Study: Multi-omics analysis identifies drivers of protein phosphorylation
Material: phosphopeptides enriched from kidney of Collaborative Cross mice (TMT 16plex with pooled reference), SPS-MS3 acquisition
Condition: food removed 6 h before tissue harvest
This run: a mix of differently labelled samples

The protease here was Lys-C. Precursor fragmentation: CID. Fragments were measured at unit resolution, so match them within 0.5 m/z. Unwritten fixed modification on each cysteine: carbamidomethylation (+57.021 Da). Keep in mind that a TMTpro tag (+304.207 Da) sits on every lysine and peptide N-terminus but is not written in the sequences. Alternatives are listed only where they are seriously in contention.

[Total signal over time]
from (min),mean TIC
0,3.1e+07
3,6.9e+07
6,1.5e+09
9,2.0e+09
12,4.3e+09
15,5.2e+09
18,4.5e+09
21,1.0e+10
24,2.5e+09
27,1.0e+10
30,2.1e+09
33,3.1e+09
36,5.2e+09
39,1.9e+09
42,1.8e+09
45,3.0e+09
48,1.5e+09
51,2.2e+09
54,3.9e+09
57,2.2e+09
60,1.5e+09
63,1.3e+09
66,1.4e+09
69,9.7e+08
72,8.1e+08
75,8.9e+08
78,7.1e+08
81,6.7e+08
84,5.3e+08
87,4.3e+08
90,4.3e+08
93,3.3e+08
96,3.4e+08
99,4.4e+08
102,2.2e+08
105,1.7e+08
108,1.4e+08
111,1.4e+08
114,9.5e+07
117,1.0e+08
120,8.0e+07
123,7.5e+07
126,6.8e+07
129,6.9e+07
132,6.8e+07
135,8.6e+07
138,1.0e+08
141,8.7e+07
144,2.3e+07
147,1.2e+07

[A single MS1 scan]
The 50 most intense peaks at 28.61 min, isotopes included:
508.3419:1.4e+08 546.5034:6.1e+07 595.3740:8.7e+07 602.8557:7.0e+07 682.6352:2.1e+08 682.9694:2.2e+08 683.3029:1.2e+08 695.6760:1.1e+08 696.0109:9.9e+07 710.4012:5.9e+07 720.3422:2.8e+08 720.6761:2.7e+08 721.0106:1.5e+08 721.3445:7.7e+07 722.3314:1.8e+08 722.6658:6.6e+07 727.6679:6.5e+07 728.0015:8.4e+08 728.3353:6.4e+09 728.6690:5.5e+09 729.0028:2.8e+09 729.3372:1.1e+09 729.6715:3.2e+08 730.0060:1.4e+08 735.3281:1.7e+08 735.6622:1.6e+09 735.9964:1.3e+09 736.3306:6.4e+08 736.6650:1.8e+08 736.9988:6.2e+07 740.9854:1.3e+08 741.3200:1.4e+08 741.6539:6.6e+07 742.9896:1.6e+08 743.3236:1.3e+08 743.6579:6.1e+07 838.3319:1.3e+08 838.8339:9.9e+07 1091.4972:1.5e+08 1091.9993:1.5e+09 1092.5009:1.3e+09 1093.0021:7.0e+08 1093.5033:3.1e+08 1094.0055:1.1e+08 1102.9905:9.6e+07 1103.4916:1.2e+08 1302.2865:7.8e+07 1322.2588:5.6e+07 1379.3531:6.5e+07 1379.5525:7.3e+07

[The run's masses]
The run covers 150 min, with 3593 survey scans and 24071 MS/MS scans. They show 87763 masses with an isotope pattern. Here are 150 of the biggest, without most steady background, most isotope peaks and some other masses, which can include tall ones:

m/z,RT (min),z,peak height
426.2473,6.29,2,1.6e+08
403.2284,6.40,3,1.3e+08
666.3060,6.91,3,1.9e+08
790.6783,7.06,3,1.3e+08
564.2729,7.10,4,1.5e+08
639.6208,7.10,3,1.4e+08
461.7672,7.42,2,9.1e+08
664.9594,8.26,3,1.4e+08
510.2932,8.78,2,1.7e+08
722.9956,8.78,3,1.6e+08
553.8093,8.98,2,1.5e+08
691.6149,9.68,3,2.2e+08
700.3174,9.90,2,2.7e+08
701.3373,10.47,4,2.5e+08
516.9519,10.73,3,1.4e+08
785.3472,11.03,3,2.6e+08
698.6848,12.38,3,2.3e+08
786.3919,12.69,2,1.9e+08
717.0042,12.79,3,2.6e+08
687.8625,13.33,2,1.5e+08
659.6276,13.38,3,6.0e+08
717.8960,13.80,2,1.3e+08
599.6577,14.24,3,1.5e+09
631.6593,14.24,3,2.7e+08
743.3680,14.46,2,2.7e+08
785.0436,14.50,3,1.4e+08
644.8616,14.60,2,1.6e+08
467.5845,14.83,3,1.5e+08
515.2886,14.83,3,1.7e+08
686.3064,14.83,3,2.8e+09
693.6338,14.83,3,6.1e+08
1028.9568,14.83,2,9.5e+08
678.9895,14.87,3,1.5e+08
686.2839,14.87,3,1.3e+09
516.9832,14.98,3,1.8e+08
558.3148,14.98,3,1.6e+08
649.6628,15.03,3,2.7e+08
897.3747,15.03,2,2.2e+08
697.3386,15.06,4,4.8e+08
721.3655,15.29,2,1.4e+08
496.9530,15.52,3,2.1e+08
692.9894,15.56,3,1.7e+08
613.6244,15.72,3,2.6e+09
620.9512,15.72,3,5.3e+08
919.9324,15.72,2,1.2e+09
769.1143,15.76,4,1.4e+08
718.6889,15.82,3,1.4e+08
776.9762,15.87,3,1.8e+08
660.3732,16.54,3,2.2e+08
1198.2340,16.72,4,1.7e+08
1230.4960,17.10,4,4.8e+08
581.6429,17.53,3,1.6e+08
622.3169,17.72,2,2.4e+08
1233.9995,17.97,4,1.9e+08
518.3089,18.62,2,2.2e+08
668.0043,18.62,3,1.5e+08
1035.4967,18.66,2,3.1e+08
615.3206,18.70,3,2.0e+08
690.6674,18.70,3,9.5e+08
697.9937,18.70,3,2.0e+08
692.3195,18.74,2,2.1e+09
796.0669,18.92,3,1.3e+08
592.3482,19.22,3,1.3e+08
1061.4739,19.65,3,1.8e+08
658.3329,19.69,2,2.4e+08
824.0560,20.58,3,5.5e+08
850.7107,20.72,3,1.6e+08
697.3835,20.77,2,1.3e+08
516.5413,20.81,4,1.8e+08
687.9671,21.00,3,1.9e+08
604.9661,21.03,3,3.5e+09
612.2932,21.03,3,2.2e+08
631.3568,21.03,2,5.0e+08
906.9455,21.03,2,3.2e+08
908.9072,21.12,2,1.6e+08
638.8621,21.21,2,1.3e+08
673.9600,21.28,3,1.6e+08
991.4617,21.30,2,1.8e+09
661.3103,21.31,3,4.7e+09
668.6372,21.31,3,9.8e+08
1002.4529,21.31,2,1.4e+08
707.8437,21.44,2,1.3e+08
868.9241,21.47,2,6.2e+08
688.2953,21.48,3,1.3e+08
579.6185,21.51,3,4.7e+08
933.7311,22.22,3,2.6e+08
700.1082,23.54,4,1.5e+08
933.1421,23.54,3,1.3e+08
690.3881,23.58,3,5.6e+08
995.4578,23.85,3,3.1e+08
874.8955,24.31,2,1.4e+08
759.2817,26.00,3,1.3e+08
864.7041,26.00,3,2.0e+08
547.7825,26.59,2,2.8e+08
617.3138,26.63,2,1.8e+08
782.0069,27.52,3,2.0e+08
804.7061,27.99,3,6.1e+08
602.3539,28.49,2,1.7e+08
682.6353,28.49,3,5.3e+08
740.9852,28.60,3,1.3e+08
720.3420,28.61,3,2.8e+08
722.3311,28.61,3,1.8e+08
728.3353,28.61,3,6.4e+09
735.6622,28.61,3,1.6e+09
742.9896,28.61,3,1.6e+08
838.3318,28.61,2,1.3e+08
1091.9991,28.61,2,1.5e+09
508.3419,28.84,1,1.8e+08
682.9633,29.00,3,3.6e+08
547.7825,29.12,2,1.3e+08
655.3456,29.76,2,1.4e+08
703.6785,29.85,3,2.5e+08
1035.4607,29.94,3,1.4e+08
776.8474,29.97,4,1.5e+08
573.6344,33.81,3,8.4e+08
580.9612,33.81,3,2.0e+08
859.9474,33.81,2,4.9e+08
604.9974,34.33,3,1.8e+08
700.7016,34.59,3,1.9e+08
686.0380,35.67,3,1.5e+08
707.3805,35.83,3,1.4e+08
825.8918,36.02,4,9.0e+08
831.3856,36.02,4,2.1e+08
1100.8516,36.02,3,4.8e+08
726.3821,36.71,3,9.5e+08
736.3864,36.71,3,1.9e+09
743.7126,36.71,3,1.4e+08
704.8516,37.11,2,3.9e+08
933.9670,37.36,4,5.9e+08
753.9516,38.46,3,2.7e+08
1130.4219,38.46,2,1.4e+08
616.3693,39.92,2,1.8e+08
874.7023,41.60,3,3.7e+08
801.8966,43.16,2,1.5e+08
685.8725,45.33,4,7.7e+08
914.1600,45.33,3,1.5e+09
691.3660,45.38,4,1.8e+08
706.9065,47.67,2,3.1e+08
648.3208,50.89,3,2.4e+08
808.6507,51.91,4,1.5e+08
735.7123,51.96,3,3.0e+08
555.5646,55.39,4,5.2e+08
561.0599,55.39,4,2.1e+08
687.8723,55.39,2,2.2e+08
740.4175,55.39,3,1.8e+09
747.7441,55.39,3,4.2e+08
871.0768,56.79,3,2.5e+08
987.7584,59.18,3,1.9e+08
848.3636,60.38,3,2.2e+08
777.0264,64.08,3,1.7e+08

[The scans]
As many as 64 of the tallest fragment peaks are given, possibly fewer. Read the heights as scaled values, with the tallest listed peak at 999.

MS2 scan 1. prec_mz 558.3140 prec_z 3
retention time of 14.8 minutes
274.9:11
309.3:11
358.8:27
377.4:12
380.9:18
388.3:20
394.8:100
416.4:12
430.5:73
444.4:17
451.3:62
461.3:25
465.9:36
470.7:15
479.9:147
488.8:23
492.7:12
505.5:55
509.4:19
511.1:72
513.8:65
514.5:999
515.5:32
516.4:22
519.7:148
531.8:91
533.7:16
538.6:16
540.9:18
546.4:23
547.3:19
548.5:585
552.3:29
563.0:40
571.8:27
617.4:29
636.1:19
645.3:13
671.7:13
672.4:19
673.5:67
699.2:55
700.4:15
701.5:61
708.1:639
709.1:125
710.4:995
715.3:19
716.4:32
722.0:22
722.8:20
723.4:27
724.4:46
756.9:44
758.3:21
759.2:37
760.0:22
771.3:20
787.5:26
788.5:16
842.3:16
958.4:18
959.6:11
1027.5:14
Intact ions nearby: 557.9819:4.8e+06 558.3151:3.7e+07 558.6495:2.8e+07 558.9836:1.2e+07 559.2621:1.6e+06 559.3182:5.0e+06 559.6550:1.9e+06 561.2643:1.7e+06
Leading candidate: RPTEAVS(+79.97)PK
ID confidence: 99%
Source protein: Serine and arginine-rich splicing factor 11 (Srsf11, F6RDI8)
Peak annotations:
b4^2+	394.8
b5^2+	430.5
y1	451.3
b1	461.3
b6^2+	479.9
b7-H3PO4^2+	514.5
y2	548.5
b8-H3PO4^2+	563.0
y3-H3PO4	617.4
y4-H3PO4	716.4
y5-H3PO4	787.5

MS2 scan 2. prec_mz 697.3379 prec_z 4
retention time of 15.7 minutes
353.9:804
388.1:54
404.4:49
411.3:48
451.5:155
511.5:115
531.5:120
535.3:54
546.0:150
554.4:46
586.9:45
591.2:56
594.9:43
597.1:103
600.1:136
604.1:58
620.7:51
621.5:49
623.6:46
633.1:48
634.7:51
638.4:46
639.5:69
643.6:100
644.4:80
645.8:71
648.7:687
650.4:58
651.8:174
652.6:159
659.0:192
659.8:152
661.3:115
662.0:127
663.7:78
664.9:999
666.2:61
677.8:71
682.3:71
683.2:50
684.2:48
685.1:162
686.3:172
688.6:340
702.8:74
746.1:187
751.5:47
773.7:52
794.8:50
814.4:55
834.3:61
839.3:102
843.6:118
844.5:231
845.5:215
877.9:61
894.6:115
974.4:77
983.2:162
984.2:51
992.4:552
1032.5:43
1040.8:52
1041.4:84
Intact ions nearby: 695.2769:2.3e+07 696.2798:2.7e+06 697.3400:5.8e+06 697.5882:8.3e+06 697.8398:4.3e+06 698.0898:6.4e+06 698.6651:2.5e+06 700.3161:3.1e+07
Leading candidate: VMHTQCHSTPDS(+79.97)AEDVRK
ID confidence: 75%
Alternatives: VMHTQCHST(+79.97)PDSAEDVRK, probability 20%
Source protein: Alpha-2-HS-glycoprotein (Ahsg, P29699)
Peak annotations, taking the likeliest candidate:
y3^2+	353.9
b1	404.4
y1 or b5^2+	451.5
y6^2+	511.5
b6^2+	531.5
b2	535.3
y7-H3PO4^2+	546.0
b7^2+	600.1
b8^2+	643.6
y9-H3PO4^2+	651.8
b9-H2O^2+	685.1
y3-H2O	688.6
y11-H3PO4^2+	746.1
y11^2+	794.8
y12-H3PO4^2+	814.4
y13-H3PO4^2+	894.6
b15-H3PO4^2+	992.4
b16-H3PO4^2+ or b15^2+	1041.4

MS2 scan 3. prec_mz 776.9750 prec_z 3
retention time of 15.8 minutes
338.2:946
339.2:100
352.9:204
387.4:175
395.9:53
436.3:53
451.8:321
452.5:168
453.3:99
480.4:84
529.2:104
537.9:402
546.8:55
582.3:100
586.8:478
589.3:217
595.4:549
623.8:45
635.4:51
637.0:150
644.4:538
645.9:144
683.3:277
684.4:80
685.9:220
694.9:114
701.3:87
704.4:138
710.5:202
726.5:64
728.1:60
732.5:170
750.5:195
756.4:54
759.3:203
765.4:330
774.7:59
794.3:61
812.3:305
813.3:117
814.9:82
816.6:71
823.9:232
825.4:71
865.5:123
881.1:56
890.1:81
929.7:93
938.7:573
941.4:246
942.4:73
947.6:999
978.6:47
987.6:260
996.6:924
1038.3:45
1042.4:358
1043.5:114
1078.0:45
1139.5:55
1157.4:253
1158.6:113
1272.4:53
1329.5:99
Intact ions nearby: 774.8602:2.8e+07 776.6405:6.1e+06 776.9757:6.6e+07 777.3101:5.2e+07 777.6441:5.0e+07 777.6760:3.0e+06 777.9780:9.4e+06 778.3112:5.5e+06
Leading candidate: FHDS(+79.97)EGDDTEETEDYR
ID confidence: 99%
Source protein: Bcl-2-associated transcription factor 1 (Bclaf1, Q8K019)
Peak annotations:
y2	338.2
b3^2+	352.9
b4-H3PO4^2+	387.4
b5-H3PO4^2+	451.8
b6-H3PO4^2+	480.4
b6^2+	529.2
b7-H3PO4^2+	537.9
y4	582.3
b7^2+	586.8
b2	589.3
b8-H3PO4^2+	595.4
b8-H2O^2+	635.4
y10^2+	637.0
b8^2+	644.4
b9-H3PO4^2+	645.9
y5	683.3
y5 iso1	684.4
b9-H2O^2+	685.9
b9^2+	694.9
b3	704.4
b10-H3PO4^2+	710.5
b10-H2O^2+	750.5
b10^2+	759.3
b11-H3PO4^2+	774.7
y6-H2O	794.3
y6	812.3
b11-H2O^2+	814.9
b11^2+	823.9
b12-H3PO4^2+	825.4
b12-H2O^2+	865.5
b13^2+	938.7
y7	941.4
y7 iso1	942.4
b14-H3PO4^2+	947.6
b14-H2O^2+	987.6
b14^2+	996.6
y8	1042.4
y8 iso1	1043.5
b15^2+	1078.0
y9-H2O	1139.5
y9	1157.4
y9 iso1	1158.6
y10	1272.4
y11	1329.5

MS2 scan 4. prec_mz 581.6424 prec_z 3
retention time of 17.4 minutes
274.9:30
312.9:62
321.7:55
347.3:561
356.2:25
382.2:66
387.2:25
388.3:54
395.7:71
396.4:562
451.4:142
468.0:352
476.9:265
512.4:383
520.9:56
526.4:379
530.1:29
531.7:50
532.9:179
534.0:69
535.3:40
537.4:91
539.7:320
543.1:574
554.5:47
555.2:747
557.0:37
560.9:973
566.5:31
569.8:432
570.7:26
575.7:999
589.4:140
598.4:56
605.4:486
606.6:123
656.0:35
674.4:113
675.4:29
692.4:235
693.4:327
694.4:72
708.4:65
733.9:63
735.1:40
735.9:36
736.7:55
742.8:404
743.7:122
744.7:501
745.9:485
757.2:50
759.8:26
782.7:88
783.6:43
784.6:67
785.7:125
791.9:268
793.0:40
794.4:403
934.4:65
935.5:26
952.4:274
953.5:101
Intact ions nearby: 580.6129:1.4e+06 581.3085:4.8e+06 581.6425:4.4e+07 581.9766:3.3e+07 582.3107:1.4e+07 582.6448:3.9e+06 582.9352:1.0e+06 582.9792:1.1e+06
Leading candidate: YRS(+79.97)PYSGPK
ID confidence: 98%
Source protein: RNA-binding protein 39 (Rbm39, Q8VH51)
Peak annotations:
b4-H3PO4^2+	395.7
y1	451.4
y6^2+	476.9
b6-H3PO4^2+	520.9
b5^2+	526.4
b6^2+	569.8
precursor-H2O^3+	575.7
b7-H2O^2+ or y8-H3PO4^2+	589.4
y3	605.4
y4-H2O	674.4
y4-H2O iso1	675.4
y4	692.4
b3-H3PO4	693.4
b3-H3PO4 iso1	694.4
y6	952.4
y6 iso1	953.5

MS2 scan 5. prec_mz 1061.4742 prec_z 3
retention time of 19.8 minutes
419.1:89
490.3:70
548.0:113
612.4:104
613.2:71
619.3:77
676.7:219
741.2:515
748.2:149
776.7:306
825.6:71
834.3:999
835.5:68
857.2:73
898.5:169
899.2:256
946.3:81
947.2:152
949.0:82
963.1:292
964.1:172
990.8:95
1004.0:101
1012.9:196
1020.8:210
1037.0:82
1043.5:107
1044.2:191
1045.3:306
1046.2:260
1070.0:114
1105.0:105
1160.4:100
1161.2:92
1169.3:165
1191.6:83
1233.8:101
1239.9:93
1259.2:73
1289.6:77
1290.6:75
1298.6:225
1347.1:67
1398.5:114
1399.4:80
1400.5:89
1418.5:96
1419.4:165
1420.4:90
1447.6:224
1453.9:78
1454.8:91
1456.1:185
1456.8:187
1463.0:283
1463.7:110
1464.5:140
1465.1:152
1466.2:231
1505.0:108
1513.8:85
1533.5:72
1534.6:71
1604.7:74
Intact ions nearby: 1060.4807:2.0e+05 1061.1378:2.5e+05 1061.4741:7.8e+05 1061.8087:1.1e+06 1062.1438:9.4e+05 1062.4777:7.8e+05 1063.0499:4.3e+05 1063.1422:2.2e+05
Leading candidate: KVEEEQEADEEDVS(+79.97)EEEAEDR
ID confidence: 99%
Source protein: Thioredoxin-related transmembrane protein 1 (Tmx1, Q8VBT0)
Peak annotations:
y3 or b2^2+	419.1
y4	490.3
b4^2+	548.0
b5^2+	612.4
y5	619.3
b6^2+	676.7
b7^2+	741.2
y6	748.2
b8^2+	776.7
b9^2+	834.3
b10^2+	898.5
y8-H3PO4	946.3
b11^2+	963.1
b12^2+	1020.8
y8	1044.2
y17^2+ or y9-H3PO4	1045.3
b13^2+	1070.0
y10-H3PO4	1160.4
b15-H3PO4^2+	1169.3
b16-H3PO4^2+	1233.8
y11-H3PO4	1289.6
y11-H3PO4 iso1	1290.6
b17^2+	1347.1
b19-H3PO4^2+	1398.5
y12-H3PO4	1418.5
b19^2+	1447.6
b20-H3PO4^2+	1456.1
b7-NH3	1463.7
b20^2+	1505.0
y13-H3PO4	1533.5
y13-H3PO4 iso1	1534.6
y14-H3PO4	1604.7

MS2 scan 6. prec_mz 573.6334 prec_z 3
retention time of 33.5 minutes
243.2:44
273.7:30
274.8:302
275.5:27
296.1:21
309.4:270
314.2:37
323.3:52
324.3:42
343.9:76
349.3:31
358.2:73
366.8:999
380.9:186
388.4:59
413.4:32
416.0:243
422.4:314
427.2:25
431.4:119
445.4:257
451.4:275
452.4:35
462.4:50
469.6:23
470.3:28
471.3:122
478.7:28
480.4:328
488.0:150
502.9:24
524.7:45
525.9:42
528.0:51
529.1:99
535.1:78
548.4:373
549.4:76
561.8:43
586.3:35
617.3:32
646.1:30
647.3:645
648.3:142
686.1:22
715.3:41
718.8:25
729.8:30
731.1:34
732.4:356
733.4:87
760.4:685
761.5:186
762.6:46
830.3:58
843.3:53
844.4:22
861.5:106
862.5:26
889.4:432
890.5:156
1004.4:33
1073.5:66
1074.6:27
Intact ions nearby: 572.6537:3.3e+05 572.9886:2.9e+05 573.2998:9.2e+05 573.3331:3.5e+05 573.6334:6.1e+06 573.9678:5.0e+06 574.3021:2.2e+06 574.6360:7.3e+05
Leading candidate: AGDVLEDS(+79.97)PK
ID confidence: 99%
Source protein: Hepatoma-derived growth factor (Hdgf, P51859)
Peak annotations:
y2^2+ or b3^2+	274.8
y3-H3PO4^2+	309.4
y4-H3PO4^2+	366.8
b5^2+	380.9
y4^2+	416.0
y5-H3PO4^2+	431.4
b6^2+	445.4
y1	451.4
y1 iso1	452.4
y5-H2O^2+	471.3
y5^2+	480.4
y6-H3PO4^2+	488.0
b7^2+	502.9
y2	548.4
y2 iso1	549.4
y3-H3PO4	617.3
b4	647.3
b4 iso1	648.3
y3	715.3
y4-H3PO4	732.4
y4-H3PO4 iso1	733.4
b5	760.4
b5 iso1	761.5
y4	830.3
y5-H3PO4	861.5
y5-H3PO4 iso1	862.5
b6	889.4
b6 iso1	890.5
b7	1004.4

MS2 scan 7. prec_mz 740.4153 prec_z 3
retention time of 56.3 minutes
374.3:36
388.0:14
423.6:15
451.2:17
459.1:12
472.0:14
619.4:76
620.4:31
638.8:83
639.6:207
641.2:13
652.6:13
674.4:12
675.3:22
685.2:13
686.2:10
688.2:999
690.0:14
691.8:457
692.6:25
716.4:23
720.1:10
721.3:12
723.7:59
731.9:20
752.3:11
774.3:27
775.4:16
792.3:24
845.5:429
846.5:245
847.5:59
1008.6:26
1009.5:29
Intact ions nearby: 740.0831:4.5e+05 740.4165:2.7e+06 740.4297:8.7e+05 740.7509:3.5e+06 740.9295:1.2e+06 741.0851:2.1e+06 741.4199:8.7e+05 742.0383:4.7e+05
Leading candidate: EAVAVAPPPS(+79.97)PSLPAK
ID confidence: 80%
Alternatives: EAVAVAPPPSPS(+79.97)LPAK, probability 10%
Source protein: Low-density lipoprotein receptor-related protein 2 (Lrp2, A2ARV4)
Peak annotations, taking the likeliest candidate:
y3	619.4
y3 iso1	620.4
y10-H3PO4^2+	638.8
y9^2+	639.6
b4	675.3
y10^2+	688.2
b11-H2O^2+	691.8
b5	774.3
b5 iso1	775.4
b6	845.5
b6 iso1	846.5

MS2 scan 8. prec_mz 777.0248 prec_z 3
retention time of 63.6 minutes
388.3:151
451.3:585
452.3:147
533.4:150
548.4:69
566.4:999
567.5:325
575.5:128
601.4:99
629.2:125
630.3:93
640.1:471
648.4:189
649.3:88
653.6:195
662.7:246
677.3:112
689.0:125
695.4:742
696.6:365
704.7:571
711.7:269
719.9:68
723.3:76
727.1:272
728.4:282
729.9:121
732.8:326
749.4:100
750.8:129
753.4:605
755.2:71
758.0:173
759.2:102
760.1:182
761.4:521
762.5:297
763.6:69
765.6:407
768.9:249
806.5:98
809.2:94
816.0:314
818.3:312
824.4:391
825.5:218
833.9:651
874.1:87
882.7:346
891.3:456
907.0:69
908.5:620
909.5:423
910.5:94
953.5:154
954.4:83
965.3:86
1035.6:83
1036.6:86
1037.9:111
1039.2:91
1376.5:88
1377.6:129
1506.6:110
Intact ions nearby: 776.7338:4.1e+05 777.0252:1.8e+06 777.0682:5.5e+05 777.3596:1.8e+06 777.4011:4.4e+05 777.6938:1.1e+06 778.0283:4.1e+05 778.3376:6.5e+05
Leading candidate: DIDLFGS(+79.97)DEEEEDK
ID confidence: 99%
Source protein: Elongation factor 1-delta (Eef1d, P57776)
Peak annotations:
y1	451.3
y1 iso1	452.3
b2	533.4
y2-H2O	548.4
y2	566.4
y2 iso1	567.5
b8-H3PO4^2+	575.5
b9-H3PO4^2+	640.1
b3	648.4
b3 iso1	649.3
y3-H2O	677.3
b9^2+	689.0
y3	695.4
y3 iso1	696.6
y9^2+	711.7
b10^2+	753.4
b4	761.4
b4 iso1	762.5
b11-H3PO4^2+	768.9
y4-H2O	806.5
y4	824.4
y4 iso1	825.5
b12^2+	882.7
b5	908.5
b5 iso1	909.5
y5	953.5
y5 iso1	954.4
b9	1376.5

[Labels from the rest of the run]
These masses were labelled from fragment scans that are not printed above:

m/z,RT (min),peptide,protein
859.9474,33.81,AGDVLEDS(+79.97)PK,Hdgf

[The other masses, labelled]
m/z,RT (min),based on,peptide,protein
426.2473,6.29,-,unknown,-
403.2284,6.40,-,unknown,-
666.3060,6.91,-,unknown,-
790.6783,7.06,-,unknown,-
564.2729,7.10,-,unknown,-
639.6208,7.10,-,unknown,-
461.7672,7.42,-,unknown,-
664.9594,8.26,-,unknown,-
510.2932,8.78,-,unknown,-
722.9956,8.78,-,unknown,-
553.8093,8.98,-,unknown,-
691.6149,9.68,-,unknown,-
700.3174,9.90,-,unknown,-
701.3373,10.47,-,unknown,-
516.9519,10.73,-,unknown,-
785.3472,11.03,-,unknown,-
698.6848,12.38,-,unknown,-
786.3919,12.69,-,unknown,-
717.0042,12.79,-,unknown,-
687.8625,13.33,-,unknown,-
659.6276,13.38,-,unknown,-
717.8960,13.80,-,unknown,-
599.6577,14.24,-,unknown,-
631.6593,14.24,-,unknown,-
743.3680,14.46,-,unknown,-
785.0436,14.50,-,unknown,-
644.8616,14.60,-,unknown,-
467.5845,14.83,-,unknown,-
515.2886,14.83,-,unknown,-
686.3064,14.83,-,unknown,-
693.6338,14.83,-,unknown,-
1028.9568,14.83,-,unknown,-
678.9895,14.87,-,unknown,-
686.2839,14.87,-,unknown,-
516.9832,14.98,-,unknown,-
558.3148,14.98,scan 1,RPTEAVS(+79.97)PK,Srsf11
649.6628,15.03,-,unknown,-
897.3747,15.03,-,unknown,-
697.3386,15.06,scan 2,VMHTQCHSTPDS(+79.97)AEDVRK (site uncertain),Ahsg
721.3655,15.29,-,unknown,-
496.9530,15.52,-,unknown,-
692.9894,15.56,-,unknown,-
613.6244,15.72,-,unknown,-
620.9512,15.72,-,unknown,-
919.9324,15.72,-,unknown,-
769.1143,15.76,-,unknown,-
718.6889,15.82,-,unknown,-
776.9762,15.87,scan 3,FHDS(+79.97)EGDDTEETEDYR,Bclaf1
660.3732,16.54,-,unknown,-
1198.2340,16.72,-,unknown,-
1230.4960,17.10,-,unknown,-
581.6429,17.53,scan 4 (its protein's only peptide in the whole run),YRS(+79.97)PYSGPK,Rbm39 (rests on one peptide)
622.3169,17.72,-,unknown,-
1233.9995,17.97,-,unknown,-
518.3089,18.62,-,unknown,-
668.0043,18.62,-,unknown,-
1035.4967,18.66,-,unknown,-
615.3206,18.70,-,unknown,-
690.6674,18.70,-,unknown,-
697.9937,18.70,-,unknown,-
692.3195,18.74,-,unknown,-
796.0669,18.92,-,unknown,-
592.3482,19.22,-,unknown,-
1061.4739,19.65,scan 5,KVEEEQEADEEDVS(+79.97)EEEAEDR,Tmx1
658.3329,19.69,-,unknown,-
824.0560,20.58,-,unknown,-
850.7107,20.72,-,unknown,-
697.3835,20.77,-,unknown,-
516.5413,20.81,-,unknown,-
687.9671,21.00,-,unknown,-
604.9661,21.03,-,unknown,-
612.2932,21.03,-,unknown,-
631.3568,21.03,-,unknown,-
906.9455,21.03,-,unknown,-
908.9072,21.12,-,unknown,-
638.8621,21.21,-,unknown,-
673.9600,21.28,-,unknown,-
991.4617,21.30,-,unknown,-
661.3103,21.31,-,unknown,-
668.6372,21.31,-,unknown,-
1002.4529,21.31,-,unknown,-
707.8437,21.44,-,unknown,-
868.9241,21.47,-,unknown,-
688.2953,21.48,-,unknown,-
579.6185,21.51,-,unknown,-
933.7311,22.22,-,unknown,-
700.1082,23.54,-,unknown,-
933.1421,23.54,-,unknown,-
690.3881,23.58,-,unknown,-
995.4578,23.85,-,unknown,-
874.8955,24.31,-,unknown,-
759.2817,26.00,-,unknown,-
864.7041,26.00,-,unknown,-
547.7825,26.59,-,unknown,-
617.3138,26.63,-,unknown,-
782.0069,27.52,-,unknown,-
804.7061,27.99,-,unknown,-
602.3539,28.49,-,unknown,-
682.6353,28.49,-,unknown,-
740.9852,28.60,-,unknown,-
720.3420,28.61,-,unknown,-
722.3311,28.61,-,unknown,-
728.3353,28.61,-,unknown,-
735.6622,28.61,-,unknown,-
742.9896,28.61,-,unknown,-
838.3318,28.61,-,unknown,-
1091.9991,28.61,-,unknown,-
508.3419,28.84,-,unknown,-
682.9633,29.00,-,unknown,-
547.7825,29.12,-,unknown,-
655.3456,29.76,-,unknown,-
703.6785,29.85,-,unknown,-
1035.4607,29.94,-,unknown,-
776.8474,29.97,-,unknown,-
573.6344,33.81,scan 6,AGDVLEDS(+79.97)PK,Hdgf
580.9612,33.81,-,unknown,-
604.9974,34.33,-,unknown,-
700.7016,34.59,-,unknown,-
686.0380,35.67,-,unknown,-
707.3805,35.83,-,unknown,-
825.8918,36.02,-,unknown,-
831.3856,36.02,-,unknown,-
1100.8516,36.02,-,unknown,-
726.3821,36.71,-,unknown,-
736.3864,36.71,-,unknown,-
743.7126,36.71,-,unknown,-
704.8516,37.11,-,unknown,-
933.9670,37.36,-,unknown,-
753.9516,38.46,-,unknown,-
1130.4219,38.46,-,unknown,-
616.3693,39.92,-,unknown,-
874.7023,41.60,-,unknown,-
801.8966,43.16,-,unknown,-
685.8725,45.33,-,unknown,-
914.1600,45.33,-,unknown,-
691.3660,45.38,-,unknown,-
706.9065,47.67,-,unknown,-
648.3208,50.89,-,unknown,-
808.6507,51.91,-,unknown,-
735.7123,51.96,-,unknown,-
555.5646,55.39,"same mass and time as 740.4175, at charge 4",EAVAVAPPPS(+79.97)PSLPAK (site uncertain),Lrp2
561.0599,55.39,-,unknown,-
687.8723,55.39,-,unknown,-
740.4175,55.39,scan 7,EAVAVAPPPS(+79.97)PSLPAK (site uncertain),Lrp2
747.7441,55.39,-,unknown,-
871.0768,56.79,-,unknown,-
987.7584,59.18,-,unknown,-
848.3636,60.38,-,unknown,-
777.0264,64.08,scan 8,DIDLFGS(+79.97)DEEEEDK,Eef1d

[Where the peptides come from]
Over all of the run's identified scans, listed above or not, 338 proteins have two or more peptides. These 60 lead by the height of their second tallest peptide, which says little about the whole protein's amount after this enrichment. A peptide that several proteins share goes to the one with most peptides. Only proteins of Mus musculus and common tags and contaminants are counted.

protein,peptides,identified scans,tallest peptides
"Heat shock protein HSP 90-beta (Hsp90ab1, P11499)",5,17,1.2e+08 9.3e+07 5.6e+07
"Heterogeneous nuclear ribonucleoproteins C1/C2 (Hnrnpc, Q9Z204)",5,7,1.1e+08 8.9e+07 5.3e+06
"Bcl-2-associated transcription factor 1 (Bclaf1, Q8K019)",4,7,1.8e+08 7.2e+07 3.6e+07
"Nucleophosmin (Npm1, Q61937)",7,8,1.0e+08 7.0e+07 6.0e+06
"Calnexin (Canx, P35564)",4,8,7.8e+07 5.4e+07 1.6e+06
"Thyroid hormone receptor-associated protein 3 (Thrap3, Q569Z6)",7,11,9.2e+07 5.2e+07 1.6e+07
"Membrane-associated progesterone receptor component 2 (Pgrmc2, Q80UU9)",2,2,6.3e+07 4.4e+07
"Alpha-adducin (Add1, Q9QYC0)",5,7,4.2e+07 3.9e+07 2.5e+07
"Zinc finger CCCH domain-containing protein 18 (Zc3h18, Q0P678)",3,3,4.0e+07 3.3e+07 3.2e+07
"Nuclear ubiquitous casein and cyclin-dependent kinase substrate 1 (Nucks1, Q80XU3)",10,18,5.4e+07 3.2e+07 2.9e+07
"Apoptotic chromatin condensation inducer in the nucleus (Acin1, Q9JIX8)",3,6,3.8e+07 3.2e+07 5.4e+05
"17S U2 SnRNP complex component HTATSF1 (Htatsf1, Q8BGC0)",7,9,3.1e+07 3.0e+07 2.0e+07
"Serine/arginine repetitive matrix protein 1 (Srrm1, Q52KI8)",4,5,5.9e+07 2.9e+07 5.9e+06
"Serine/arginine repetitive matrix protein 2 (Srrm2, Q8BTI8)",12,13,4.0e+07 2.7e+07 2.5e+07
"Paralemmin-1 (Palm, Q9Z0P4)",6,6,3.9e+07 2.4e+07 1.2e+07
"Serine/threonine-protein kinase PRP4 homolog (Prp4k, Q61136)",6,9,3.8e+07 2.3e+07 1.1e+07
"Myosin light chain kinase, smooth muscle (Mylk, Q6PDN3)",3,7,3.1e+07 2.2e+07 1.5e+06
"Protein DEK (Dek, Q7TNV0)",3,3,3.2e+07 2.2e+07 5.4e+05
"Amino acid transporter heavy chain SLC3A1 (Slc3a1, Q91WV7)",2,3,2.7e+07 2.0e+07
"Eukaryotic translation initiation factor 3 subunit C (Eif3c, Q8R1B4)",2,2,3.4e+07 2.0e+07
"Thioredoxin-related transmembrane protein 1 (Tmx1, Q8VBT0)",3,4,1.8e+08 1.9e+07 6.8e+06
"Choline-phosphate cytidylyltransferase A (Pcyt1a, P49586)",2,4,4.6e+07 1.9e+07
"Spectrin beta chain, non-erythrocytic 1 (Sptbn1, Q62261)",4,6,3.1e+07 1.8e+07 9.4e+06
"Microtubule-associated protein 4 (Map4, P27546)",9,10,2.5e+07 1.7e+07 1.2e+07
"Vacuolar protein sorting-associated protein 4B (Vps4b, P46467)",2,3,8.2e+07 1.7e+07
"Pinin (Pnn, O35691)",2,2,1.8e+07 1.7e+07
"AHNAK nucleoprotein (Ahnak, E9Q616)",14,17,7.5e+07 1.6e+07 1.2e+07
"Nucleolar protein 56 (Nop56, Q9D6Z1)",2,8,6.0e+07 1.6e+07
"Secretogranin-1 (Chgb, P16014)",3,4,1.7e+07 1.6e+07 1.2e+07
"Transcription elongation factor A protein 1 (Tcea1, P10711)",2,3,3.7e+07 1.6e+07
"Ladinin-1 (Lad1, P57016)",2,3,4.7e+07 1.6e+07
"Hepatoma-derived growth factor (Hdgf, P51859)",4,9,8.4e+08 1.5e+07 0
"Eukaryotic translation initiation factor 5B (Eif5b, Q05D44)",6,8,2.1e+07 1.5e+07 6.0e+06
"Serine and arginine-rich splicing factor 11 (Srsf11, F6RDI8)",3,6,1.6e+08 1.5e+07 8.7e+06
"Protein IWS1 homolog (Iws1, Q8C1D8)",4,5,1.7e+07 1.4e+07 3.1e+06
"High mobility group protein B2 (Hmgb2, Q3U566)",2,2,1.6e+07 1.4e+07
"Vinculin (Vcl, Q64727)",6,10,7.1e+07 1.3e+07 2.3e+06
"Zinc finger CCCH domain-containing protein 13 (Zc3h13, E9Q784)",4,5,6.4e+07 1.3e+07 4.6e+06
"THUMP domain-containing protein 1 (Thumpd1, Q99J36)",2,3,1.3e+07 1.3e+07
"Hemoglobin subunit beta-1 (Hbb-b1, P02088)",8,11,1.2e+07 1.2e+07 8.1e+06
"BCL2/adenovirus E1B 19 kDa protein-interacting protein 3 (Bnip3, O55003)",3,4,3.1e+07 1.2e+07 3.4e+05
"Cordon-bleu protein-like 1 (Cobll1, Q3UMF0)",6,10,6.9e+07 1.1e+07 5.7e+06
"Monocarboxylate transporter 1 (Slc16a1, P53986)",4,5,1.7e+07 1.1e+07 9.8e+06
"Erythrocyte membrane protein band 4.1 like 3 (Epb41l3, A0A5F8MPE1)",4,5,1.8e+07 1.1e+07 9.5e+06
"Dematin (Dmtn, Q9WV69)",4,4,1.2e+07 1.0e+07 2.1e+06
"Striatin-interacting protein 1 (Strip1, Q8C079)",3,4,1.0e+07 9.8e+06 0
"Sorbin and SH3 domain containing 1 (Sorbs1, A0A5F8MPJ2)",4,6,1.1e+07 9.6e+06 2.7e+06
"Sulfate anion transporter 1 (Slc26a1, P58735)",2,3,1.3e+07 9.4e+06
"Protein cordon-bleu (Cobl, Q5NBX1)",4,6,9.5e+06 9.2e+06 4.2e+06
"Solute carrier family 23 member 1 (Slc23a1, Q9Z2J0)",3,3,8.7e+07 9.2e+06 2.3e+06
"Zinc finger Ran-binding domain-containing protein 2 (Zranb2, Q9R020)",2,2,2.1e+07 9.2e+06
"Band 4.1-like protein 1 (Epb41l1, Q9Z2H5)",7,7,1.2e+07 9.1e+06 6.1e+06
"Zinc finger transcription factor Trps1 (Trps1, Q925H1)",6,7,9.1e+06 9.0e+06 4.6e+06
"Phospholipid transfer protein C2CD2L (C2cd2l, Q80X80)",3,3,5.5e+07 8.9e+06 6.1e+06
"LIM domain only 7 (Lmo7, A0AAQ4VMW3)",4,4,1.0e+07 8.8e+06 7.0e+06
"Osteopontin (Spp1, P10923)",3,5,1.8e+07 8.7e+06 7.6e+06
"Protein 4.1 (Epb41, P48193)",4,5,1.6e+07 8.4e+06 5.4e+06
"Cingulin-like protein 1 (Cgnl1, Q6AW69)",6,11,1.0e+07 8.2e+06 6.1e+06
"RNA-binding protein 25 (Rbm25, B2RY56)",3,4,4.9e+07 8.2e+06 6.0e+06
"Gamma-adducin (Add3, Q9QYB5)",5,6,2.4e+07 7.8e+06 2.3e+06